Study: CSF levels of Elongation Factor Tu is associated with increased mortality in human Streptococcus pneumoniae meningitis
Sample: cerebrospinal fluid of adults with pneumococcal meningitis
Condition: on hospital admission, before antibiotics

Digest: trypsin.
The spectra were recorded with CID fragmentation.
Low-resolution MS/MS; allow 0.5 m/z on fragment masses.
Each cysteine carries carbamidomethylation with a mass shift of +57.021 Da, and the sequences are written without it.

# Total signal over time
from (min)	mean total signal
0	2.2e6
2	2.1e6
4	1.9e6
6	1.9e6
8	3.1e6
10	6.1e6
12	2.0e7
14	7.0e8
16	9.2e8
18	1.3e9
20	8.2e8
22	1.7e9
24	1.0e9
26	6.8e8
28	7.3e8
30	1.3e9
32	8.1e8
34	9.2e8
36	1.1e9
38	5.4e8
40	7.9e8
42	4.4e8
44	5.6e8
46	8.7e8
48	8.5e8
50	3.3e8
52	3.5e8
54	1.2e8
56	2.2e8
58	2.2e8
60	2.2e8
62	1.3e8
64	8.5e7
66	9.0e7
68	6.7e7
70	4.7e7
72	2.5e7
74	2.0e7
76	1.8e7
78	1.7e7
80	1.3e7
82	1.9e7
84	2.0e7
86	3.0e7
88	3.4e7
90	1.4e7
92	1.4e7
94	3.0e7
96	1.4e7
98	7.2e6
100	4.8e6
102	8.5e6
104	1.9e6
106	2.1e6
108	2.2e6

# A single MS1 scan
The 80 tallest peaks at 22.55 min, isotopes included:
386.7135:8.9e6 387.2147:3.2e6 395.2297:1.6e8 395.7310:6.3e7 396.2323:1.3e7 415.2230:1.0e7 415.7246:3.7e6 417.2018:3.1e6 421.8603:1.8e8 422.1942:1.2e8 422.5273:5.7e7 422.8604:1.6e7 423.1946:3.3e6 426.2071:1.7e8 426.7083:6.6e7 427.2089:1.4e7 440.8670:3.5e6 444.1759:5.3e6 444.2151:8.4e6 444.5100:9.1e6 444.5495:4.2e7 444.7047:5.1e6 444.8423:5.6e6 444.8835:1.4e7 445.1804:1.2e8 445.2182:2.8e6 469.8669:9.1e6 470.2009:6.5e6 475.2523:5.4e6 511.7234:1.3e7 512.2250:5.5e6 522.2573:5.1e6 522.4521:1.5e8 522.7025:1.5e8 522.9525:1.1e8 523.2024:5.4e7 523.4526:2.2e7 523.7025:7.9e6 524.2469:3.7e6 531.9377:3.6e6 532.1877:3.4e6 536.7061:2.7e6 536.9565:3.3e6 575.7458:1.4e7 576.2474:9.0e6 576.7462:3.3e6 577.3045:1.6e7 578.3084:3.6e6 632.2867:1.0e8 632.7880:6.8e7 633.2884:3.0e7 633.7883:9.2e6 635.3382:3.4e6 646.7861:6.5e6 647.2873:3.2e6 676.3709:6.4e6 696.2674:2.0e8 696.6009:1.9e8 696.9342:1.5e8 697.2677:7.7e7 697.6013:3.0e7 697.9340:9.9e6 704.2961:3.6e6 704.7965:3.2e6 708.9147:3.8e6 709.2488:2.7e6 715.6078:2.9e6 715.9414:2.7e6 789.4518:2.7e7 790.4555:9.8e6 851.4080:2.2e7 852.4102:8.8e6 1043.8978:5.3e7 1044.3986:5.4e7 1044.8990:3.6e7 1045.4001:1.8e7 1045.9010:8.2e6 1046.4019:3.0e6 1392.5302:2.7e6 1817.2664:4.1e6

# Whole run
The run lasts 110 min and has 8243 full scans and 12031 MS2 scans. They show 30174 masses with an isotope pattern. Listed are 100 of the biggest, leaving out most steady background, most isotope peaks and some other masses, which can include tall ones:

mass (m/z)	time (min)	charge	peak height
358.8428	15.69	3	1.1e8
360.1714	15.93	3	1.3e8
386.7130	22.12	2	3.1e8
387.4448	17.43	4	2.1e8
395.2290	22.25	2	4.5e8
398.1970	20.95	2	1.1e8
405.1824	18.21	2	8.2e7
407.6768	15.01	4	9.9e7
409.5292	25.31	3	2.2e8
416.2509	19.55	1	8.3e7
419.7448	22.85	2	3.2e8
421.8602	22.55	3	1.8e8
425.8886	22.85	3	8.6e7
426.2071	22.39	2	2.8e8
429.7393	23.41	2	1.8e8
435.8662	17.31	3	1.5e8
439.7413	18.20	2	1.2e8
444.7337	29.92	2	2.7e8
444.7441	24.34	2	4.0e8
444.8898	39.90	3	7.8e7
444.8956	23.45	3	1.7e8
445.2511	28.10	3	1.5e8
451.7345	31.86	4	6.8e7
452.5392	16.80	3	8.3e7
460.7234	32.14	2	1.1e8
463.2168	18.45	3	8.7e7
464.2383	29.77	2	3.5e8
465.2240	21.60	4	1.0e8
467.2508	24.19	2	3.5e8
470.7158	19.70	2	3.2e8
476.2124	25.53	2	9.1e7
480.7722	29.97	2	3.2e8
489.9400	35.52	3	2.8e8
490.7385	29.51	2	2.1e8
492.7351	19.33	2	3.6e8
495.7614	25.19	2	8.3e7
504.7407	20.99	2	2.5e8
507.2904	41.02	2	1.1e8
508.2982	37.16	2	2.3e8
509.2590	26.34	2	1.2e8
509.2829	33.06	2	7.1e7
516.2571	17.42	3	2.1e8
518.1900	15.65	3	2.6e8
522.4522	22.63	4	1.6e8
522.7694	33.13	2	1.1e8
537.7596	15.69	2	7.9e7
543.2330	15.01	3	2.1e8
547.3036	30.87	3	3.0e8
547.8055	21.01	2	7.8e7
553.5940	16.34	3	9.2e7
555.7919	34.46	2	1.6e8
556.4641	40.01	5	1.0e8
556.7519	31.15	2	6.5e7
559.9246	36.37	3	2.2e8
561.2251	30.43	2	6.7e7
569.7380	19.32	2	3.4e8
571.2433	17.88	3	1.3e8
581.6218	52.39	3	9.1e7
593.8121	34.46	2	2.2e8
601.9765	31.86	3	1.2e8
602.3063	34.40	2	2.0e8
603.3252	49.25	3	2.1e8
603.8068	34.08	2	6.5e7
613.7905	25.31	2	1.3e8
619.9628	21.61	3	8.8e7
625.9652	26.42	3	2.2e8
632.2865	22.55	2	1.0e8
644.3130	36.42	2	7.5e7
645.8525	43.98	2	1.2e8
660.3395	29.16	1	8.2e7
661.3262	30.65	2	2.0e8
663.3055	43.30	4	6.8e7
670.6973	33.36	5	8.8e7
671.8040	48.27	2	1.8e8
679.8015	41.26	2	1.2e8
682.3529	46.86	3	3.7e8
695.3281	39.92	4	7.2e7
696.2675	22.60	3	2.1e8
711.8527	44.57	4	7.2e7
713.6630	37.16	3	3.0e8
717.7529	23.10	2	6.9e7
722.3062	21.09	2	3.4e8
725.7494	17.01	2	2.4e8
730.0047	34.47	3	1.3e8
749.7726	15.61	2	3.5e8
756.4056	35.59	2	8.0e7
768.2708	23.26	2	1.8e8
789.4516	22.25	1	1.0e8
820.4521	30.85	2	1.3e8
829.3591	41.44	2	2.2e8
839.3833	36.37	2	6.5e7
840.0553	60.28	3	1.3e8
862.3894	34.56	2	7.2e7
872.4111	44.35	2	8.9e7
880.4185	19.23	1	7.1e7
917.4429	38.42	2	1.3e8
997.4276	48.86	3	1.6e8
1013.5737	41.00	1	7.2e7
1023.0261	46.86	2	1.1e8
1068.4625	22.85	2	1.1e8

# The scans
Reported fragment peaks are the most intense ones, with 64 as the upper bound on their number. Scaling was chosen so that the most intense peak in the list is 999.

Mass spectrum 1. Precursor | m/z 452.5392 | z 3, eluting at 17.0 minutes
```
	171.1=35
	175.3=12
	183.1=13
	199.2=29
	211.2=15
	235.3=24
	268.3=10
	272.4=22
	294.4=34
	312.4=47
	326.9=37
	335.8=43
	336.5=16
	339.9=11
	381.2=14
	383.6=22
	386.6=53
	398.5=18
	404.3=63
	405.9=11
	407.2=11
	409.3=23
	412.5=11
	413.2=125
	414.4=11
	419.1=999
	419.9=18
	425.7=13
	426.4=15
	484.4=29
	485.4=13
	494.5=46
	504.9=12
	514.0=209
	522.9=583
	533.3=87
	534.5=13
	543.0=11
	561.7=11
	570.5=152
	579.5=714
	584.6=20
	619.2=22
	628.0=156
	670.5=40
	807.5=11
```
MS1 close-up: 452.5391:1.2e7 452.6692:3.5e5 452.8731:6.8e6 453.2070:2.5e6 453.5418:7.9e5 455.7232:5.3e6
Match: TPLGDTTHTCPR 99%
Marked peaks: 199.2 is b(2) | 272.4 is y(2) | 312.4 is b(3) | 335.8 is y(5)^2+ | 413.2 is y(11)-H2O^3+ | 419.1 is y(11)^3+ | 484.4 is b(5) | 494.5 is y(8)^2+ | 514.0 is y(9)-H2O^2+ | 522.9 is y(9)^2+ | 533.3 is y(4) | 534.5 is y(4) isotope | 570.5 is y(10)-H2O^2+ | 579.5 is y(10)^2+ | 628.0 is y(11)^2+ | 670.5 is y(5)

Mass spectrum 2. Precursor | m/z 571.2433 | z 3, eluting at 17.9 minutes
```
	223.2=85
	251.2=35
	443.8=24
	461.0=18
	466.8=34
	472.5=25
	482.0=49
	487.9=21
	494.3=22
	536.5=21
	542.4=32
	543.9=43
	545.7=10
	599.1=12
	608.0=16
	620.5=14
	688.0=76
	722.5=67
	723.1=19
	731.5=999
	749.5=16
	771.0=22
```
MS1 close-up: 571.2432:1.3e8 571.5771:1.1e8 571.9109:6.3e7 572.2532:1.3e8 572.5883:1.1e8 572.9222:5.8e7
Match: SYSCQVTHEGSTVEK 99%
Marked peaks: 223.2 is a(2) | 251.2 is b(2) | 443.8 is y(8)^2+ | 494.3 is y(9)^2+ | 543.9 is y(10)^2+ | 688.0 is y(12)^2+ | 722.5 is y(13)-H2O^2+ | 731.5 is y(13)^2+ | 749.5 is y(7)

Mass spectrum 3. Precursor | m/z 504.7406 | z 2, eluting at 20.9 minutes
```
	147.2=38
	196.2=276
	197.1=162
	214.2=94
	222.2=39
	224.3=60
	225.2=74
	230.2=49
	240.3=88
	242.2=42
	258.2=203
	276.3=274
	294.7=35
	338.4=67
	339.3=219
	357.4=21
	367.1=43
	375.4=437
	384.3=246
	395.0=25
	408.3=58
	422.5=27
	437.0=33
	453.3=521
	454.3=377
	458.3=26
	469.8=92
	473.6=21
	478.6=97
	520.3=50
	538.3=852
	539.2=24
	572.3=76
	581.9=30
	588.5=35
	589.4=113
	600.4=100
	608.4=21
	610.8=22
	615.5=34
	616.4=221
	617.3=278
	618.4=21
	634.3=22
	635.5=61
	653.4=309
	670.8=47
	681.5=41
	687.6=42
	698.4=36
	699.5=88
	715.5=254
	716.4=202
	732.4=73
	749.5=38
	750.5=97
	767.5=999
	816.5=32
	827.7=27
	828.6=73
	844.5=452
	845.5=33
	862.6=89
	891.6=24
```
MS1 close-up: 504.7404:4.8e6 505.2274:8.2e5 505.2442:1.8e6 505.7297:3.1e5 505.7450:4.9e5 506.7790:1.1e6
Match: QINDYVEK 99%
Marked peaks: 147.2 is y(1) | 214.2 is a(2) | 224.3 is b(2)-H2O | 225.2 is b(2)-NH3 | 242.2 is b(2) | 258.2 is y(2)-H2O | 276.3 is y(2) | 338.4 is b(3)-H2O | 339.3 is b(3)-NH3 | 357.4 is y(3)-H2O | 375.4 is y(3) | 384.3 is y(6)^2+ | 453.3 is b(4)-H2O | 538.3 is y(4) | 539.2 is y(4) isotope | 616.4 is b(5)-H2O | 617.3 is b(5)-NH3 | 618.4 is b(5)-NH3 isotope | 634.3 is b(5) | 635.5 is y(5)-H2O | 653.4 is y(5) | 715.5 is b(6)-H2O | 749.5 is y(6)-H2O | 750.5 is y(6)-NH3 | 767.5 is y(6) | 844.5 is b(7)-H2O | 862.6 is b(7)

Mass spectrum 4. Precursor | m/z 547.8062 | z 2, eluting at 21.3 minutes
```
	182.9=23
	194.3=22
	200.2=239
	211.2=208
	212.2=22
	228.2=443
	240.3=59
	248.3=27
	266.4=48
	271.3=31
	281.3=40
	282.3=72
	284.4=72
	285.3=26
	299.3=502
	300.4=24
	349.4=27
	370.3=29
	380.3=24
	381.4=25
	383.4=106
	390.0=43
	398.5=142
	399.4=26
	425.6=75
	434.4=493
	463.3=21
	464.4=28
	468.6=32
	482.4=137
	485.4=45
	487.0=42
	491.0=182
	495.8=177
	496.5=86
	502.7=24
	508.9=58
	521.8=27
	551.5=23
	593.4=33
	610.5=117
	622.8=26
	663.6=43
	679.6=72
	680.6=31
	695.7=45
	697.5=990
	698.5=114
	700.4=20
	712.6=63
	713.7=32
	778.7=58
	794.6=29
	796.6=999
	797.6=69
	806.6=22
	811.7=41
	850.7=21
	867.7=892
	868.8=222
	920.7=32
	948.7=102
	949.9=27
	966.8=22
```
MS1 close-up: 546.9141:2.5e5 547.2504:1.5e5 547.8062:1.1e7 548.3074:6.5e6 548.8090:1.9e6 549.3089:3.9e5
Match: NLAVSQVVHK 99%
Marked peaks: 200.2 is a(2) | 211.2 is b(2)-NH3 | 228.2 is b(2) | 266.4 is y(2)-H2O | 271.3 is a(3) | 281.3 is b(3)-H2O | 282.3 is b(3)-NH3 | 284.4 is y(2) | 299.3 is b(3) | 380.3 is b(4)-H2O | 381.4 is b(4)-NH3 | 383.4 is y(3) | 398.5 is b(4) | 399.4 is b(4) isotope | 434.4 is y(8)^2+ | 464.4 is y(4)-H2O | 482.4 is y(4) | 485.4 is b(5) | 491.0 is y(9)^2+ | 610.5 is y(5) | 697.5 is y(6) | 698.5 is y(6) isotope | 712.6 is b(7) | 713.7 is b(7) isotope | 778.7 is y(7)-H2O | 794.6 is b(8)-NH3 | 796.6 is y(7) | 797.6 is y(7) isotope | 811.7 is b(8) | 850.7 is y(8)-NH3 | 867.7 is y(8) | 868.8 is y(8) isotope | 920.7 is a(9) | 948.7 is b(9)

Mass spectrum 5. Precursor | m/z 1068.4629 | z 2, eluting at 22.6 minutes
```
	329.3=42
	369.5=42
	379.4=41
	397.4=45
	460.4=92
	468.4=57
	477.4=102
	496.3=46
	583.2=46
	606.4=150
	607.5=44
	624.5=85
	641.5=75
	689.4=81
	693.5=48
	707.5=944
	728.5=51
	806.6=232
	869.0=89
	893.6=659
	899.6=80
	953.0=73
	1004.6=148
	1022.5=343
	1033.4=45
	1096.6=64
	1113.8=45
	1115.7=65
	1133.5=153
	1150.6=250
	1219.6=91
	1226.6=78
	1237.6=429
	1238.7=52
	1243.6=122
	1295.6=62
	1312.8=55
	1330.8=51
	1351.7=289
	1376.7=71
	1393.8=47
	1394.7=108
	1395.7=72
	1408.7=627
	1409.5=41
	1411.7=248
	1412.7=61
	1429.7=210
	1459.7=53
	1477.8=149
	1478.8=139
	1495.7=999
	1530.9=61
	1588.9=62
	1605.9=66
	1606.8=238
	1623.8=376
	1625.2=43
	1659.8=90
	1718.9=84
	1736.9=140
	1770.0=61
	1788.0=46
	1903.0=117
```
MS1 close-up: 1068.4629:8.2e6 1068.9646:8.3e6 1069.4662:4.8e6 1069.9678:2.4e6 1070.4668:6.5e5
Match: VDNALQSGNSQESVTEQDSK 99%
Marked peaks: 329.3 is b(3) | 477.4 is y(4) | 496.3 is b(5)-NH3 | 606.4 is y(5) | 607.5 is y(5) isotope | 624.5 is b(6)-NH3 | 641.5 is b(6) | 689.4 is y(6)-H2O | 707.5 is y(6) | 728.5 is b(7) | 806.6 is y(7) | 869.0 is y(16)^2+ | 893.6 is y(8) | 899.6 is b(9) | 1004.6 is y(9)-H2O | 1022.5 is y(9) | 1096.6 is b(11)-H2O | 1133.5 is y(10)-NH3 | 1150.6 is y(10) | 1219.6 is y(11)-H2O | 1226.6 is b(12)-NH3 | 1237.6 is y(11) | 1238.7 is y(11) isotope | 1243.6 is b(12) | 1312.8 is b(13)-H2O | 1330.8 is b(13) | 1351.7 is y(12) | 1408.7 is y(13) | 1409.5 is y(13) isotope | 1411.7 is b(14)-H2O | 1429.7 is b(14) | 1477.8 is y(14)-H2O | 1478.8 is y(14)-H2O isotope | 1495.7 is y(14) | 1530.9 is b(15) | 1605.9 is y(15)-H2O | 1606.8 is y(15)-NH3 | 1623.8 is y(15) | 1659.8 is b(16) | 1718.9 is y(16)-H2O | 1736.9 is y(16) | 1770.0 is b(17)-H2O | 1788.0 is b(17) | 1903.0 is b(18)

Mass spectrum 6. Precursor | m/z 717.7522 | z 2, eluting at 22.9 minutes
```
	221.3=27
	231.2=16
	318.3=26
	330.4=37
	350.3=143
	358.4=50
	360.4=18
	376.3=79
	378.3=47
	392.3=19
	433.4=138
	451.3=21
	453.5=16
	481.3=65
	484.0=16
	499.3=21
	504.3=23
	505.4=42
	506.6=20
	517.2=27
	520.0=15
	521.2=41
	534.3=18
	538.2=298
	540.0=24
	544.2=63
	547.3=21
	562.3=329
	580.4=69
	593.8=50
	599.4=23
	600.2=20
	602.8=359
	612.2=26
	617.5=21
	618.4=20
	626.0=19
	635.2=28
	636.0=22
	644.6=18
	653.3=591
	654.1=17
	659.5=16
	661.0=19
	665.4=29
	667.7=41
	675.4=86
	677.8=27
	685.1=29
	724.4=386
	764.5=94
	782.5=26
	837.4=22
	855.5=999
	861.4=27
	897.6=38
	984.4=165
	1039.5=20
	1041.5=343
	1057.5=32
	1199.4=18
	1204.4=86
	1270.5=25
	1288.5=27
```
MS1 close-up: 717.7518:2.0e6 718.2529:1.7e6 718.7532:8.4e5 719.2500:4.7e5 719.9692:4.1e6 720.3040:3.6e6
Match: ETYGEMADCCAK 99%
Marked peaks: 231.2 is b(2) | 376.3 is b(3)-H2O | 378.3 is y(3) | 433.4 is b(4)-H2O | 451.3 is b(4) | 538.2 is y(4) | 562.3 is b(5)-H2O | 580.4 is b(5) | 602.8 is y(10)^2+ | 653.3 is y(5) | 724.4 is y(6) | 764.5 is b(7)-H2O | 782.5 is b(7) | 837.4 is y(7)-H2O | 855.5 is y(7) | 984.4 is y(8) | 1039.5 is b(9)-H2O | 1041.5 is y(9) | 1057.5 is b(9) | 1204.4 is y(10) | 1270.5 is b(11)-H2O

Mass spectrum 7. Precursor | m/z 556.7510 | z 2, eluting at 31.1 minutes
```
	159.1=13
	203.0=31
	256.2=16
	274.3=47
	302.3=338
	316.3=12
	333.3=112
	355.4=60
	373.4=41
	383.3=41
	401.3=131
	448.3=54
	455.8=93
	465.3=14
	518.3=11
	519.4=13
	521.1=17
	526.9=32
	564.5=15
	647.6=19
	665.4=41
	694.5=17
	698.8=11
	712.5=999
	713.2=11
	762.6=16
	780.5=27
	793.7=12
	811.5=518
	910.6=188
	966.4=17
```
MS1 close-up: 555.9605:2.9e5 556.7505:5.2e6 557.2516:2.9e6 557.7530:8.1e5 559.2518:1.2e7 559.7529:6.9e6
Match: SDVVYTDWK 99%
Marked peaks: 203.0 is b(2) | 274.3 is a(3) | 302.3 is b(3) | 333.3 is y(2) | 373.4 is a(4) | 383.3 is b(4)-H2O | 401.3 is b(4) | 448.3 is y(3) | 455.8 is y(7)^2+ | 665.4 is b(6) | 694.5 is y(5)-H2O | 712.5 is y(5) | 780.5 is b(7) | 811.5 is y(6) | 910.6 is y(7)

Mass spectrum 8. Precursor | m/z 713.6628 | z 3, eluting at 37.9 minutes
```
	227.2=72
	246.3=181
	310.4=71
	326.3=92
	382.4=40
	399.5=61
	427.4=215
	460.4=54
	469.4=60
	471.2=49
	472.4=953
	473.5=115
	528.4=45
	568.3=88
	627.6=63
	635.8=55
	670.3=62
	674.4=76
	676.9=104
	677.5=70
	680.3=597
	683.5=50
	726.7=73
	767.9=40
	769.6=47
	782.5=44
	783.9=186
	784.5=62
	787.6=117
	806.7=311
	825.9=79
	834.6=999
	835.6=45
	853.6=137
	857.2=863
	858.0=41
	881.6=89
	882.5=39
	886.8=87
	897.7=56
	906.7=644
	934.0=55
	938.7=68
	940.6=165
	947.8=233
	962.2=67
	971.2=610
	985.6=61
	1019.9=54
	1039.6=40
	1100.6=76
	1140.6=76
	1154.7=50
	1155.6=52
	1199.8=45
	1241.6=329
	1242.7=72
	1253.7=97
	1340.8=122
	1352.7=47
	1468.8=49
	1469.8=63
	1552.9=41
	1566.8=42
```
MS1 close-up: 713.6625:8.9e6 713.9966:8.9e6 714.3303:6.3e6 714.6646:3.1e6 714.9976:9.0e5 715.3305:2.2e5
Match: TPEVTCVVVDVSHEDPEVK 99%
Marked peaks: 246.3 is y(2) | 427.4 is b(4) | 472.4 is y(4) | 473.5 is y(4) isotope | 528.4 is b(5) | 627.6 is y(11)^2+ | 676.9 is y(12)^2+ | 680.3 is y(18)^3+ | 726.7 is y(13)^2+ | 787.6 is b(7) | 806.7 is y(14)^2+ | 834.6 is b(15)^2+ | 853.6 is y(7) | 857.2 is y(15)^2+ | 886.8 is b(8) | 897.7 is y(16)-H2O^2+ | 906.7 is y(16)^2+ | 938.7 is b(17)-H2O^2+ | 940.6 is y(8) | 947.8 is b(17)^2+ | 962.2 is y(17)-H2O^2+ | 971.2 is y(17)^2+ | 985.6 is b(9) | 1019.9 is y(18)^2+ | 1039.6 is y(9) | 1100.6 is b(10) | 1154.7 is y(10) | 1199.8 is b(11) | 1253.7 is y(11) | 1352.7 is y(12) | 1552.9 is b(14)

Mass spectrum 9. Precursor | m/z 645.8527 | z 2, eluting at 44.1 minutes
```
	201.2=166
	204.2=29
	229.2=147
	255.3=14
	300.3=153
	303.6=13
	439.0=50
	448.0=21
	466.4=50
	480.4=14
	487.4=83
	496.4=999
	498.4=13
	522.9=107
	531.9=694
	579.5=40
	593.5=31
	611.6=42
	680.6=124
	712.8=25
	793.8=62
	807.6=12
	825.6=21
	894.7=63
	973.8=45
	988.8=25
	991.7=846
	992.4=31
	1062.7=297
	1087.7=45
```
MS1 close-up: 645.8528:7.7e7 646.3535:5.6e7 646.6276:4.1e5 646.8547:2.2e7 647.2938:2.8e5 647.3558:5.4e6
Match: DIAPTLTLYVGK 99%
Marked peaks: 201.2 is a(2) | 204.2 is y(2) | 229.2 is b(2) | 300.3 is b(3) | 439.0 is y(8)-H2O^2+ | 448.0 is y(8)^2+ | 466.4 is y(4) | 480.4 is b(5)-H2O | 487.4 is y(9)-H2O^2+ | 496.4 is y(9)^2+ | 498.4 is b(5) | 522.9 is y(10)-H2O^2+ | 531.9 is y(10)^2+ | 579.5 is y(5) | 593.5 is b(6)-H2O | 611.6 is b(6) | 680.6 is y(6) | 793.8 is y(7) | 807.6 is b(8)-H2O | 825.6 is b(8) | 894.7 is y(8) | 973.8 is y(9)-H2O | 988.8 is b(9) | 991.7 is y(9) | 1062.7 is y(10) | 1087.7 is b(10)

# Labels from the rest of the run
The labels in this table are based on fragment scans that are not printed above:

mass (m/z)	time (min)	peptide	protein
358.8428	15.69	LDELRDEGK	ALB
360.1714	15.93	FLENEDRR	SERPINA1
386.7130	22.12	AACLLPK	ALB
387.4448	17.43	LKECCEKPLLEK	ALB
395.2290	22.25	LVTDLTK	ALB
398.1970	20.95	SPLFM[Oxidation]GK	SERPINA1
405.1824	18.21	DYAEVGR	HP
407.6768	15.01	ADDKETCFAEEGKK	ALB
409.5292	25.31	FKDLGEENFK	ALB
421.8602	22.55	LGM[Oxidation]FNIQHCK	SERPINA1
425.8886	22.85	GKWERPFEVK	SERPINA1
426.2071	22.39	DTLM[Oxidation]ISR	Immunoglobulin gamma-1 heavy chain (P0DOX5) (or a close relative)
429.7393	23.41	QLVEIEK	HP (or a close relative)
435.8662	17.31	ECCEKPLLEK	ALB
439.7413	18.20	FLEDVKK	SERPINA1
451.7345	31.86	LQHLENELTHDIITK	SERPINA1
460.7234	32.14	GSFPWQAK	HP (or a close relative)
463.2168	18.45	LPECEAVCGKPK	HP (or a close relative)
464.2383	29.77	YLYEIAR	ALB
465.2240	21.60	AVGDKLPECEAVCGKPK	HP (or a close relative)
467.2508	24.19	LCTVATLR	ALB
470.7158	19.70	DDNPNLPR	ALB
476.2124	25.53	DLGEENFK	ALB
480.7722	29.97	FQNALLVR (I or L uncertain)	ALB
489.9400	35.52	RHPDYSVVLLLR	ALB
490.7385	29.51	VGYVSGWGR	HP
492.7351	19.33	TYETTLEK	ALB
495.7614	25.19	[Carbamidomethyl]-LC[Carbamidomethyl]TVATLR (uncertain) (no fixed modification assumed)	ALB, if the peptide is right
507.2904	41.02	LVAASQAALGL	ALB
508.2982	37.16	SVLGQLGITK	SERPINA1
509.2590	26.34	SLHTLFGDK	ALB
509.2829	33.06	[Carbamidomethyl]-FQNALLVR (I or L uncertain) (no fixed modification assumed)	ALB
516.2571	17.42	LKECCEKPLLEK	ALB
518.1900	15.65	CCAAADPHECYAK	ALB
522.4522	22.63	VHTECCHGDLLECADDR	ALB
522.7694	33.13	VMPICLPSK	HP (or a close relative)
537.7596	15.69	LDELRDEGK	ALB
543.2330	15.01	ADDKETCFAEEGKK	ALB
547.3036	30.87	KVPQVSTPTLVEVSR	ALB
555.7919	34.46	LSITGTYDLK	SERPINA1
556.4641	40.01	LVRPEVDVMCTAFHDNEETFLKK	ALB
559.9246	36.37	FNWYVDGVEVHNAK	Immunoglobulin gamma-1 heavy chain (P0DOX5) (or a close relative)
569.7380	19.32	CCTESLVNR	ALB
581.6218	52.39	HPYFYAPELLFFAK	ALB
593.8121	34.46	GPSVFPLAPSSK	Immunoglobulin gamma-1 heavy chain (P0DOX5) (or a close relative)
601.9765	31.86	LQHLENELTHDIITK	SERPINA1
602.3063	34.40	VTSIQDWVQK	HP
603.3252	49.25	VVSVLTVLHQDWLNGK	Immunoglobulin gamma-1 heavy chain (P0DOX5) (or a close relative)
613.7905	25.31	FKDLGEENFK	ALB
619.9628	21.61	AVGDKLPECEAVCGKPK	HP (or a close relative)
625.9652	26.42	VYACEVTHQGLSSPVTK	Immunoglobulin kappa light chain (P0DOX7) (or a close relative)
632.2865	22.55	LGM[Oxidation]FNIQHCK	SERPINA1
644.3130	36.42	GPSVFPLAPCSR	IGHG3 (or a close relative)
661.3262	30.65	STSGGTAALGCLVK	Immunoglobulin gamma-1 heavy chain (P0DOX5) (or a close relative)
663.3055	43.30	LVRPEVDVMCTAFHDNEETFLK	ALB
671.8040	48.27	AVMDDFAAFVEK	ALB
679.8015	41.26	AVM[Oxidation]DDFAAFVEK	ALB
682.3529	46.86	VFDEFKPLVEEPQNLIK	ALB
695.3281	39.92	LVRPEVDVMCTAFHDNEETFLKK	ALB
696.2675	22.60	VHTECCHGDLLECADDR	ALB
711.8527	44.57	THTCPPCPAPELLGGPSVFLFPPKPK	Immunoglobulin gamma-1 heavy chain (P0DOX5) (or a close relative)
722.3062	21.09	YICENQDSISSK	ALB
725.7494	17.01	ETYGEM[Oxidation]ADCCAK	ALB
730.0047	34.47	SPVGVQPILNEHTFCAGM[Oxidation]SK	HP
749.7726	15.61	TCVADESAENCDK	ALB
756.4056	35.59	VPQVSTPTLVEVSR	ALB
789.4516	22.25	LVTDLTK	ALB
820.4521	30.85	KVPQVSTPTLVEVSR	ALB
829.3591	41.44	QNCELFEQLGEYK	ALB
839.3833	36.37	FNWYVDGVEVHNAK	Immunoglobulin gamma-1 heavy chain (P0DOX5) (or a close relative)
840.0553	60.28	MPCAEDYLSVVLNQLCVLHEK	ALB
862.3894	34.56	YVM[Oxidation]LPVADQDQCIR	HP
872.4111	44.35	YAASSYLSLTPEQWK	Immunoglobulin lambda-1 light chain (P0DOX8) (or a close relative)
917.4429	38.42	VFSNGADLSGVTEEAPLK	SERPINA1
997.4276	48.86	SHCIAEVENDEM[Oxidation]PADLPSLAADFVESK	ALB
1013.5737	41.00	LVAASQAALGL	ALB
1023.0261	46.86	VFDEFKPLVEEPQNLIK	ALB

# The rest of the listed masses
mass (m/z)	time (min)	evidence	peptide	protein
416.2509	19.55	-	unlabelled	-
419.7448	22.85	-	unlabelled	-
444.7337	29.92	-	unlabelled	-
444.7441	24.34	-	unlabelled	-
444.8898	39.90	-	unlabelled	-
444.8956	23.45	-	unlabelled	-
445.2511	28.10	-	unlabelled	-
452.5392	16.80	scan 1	TPLGDTTHTCPR	IGHG3
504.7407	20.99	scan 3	QINDYVEK	SERPINA1
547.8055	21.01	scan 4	NLAVSQVVHK	SERPINA3
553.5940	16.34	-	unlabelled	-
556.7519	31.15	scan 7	SDVVYTDWK	ORM1
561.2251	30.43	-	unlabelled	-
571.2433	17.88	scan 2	SYSCQVTHEGSTVEK	Immunoglobulin lambda-1 light chain (P0DOX8) (or a close relative)
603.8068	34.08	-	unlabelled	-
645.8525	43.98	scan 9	DIAPTLTLYVGK	HP (or a close relative)
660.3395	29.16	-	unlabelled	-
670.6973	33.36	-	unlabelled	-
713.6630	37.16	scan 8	TPEVTCVVVDVSHEDPEVK	Immunoglobulin gamma-1 heavy chain (P0DOX5) (or a close relative)
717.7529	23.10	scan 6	ETYGEMADCCAK	ALB
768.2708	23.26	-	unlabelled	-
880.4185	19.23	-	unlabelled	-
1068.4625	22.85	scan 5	VDNALQSGNSQESVTEQDSK	Immunoglobulin kappa light chain (P0DOX7) (or a close relative)

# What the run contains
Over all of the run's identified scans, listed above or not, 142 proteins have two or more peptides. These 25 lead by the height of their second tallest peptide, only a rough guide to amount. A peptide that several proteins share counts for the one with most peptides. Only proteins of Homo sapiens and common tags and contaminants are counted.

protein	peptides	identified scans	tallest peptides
Albumin (ALB, P02768)	132	1114	5.1e8 4.5e8 4.2e8
Immunoglobulin gamma-1 heavy chain (P0DOX5)	40	292	3.0e8 2.8e8 2.2e8
Alpha-1-antitrypsin (SERPINA1, P01009)	82	806	2.5e8 2.3e8 1.8e8
Haptoglobin (HP, P00738)	47	252	2.1e8 2.0e8 1.8e8
Immunoglobulin kappa light chain (P0DOX7)	17	99	2.2e8 1.1e8 5.8e7
Immunoglobulin lambda-1 light chain (P0DOX8)	16	60	1.3e8 8.9e7 2.3e7
Immunoglobulin heavy constant gamma 3 (IGHG3, P01860)	10	51	8.3e7 7.5e7 5.8e7
Alpha-1-antichymotrypsin (SERPINA3, P01011)	35	126	7.8e7 4.9e7 4.8e7
Alpha-1-acid glycoprotein 1 (ORM1, P02763)	15	53	6.5e7 4.9e7 4.7e7
Serotransferrin (TF, P02787)	64	173	4.6e7 4.6e7 4.3e7
Immunoglobulin heavy constant mu (IGHM, P01871)	22	88	5.4e7 3.7e7 3.7e7
Fibrinogen alpha chain (FGA, P02671)	25	57	3.9e7 2.8e7 1.6e7
Hemopexin (HPX, P02790)	30	90	2.6e7 2.4e7 2.2e7
Alpha-1-acid glycoprotein 2 (ORM2, P19652)	8	21	3.1e7 2.1e7 9.1e6
Immunoglobulin heavy constant alpha 1 (IGHA1, P01876)	16	40	3.2e7 1.9e7 1.9e7
Vitamin D-binding protein (GC, P02774)	28	64	1.9e7 1.6e7 1.2e7
Neutrophil defensin 3 (DEFA3, P59666) (or a close relative)	6	11	1.6e7 1.6e7 1.3e6
Fibrinogen gamma chain (FGG, P02679)	24	57	1.5e7 1.4e7 1.3e7
Apolipoprotein A-I (APOA1, P02647)	27	55	1.5e7 1.3e7 1.2e7
Serum amyloid A-1 protein (SAA1, P0DJI8)	12	24	2.3e7 1.3e7 4.3e6
Apolipoprotein D (APOD, P05090)	7	13	1.8e7 1.3e7 1.1e7
Alpha-2-macroglobulin (A2M, P01023)	70	126	1.2e7 1.2e7 1.2e7
Fibrinogen beta chain (FGB, P02675)	27	52	1.4e7 1.2e7 1.2e7
Ceruloplasmin (CP, P00450)	45	83	1.4e7 1.1e7 9.4e6
Hemoglobin subunit beta (HBB, P68871)	13	17	1.1e7 9.4e6 9.2e6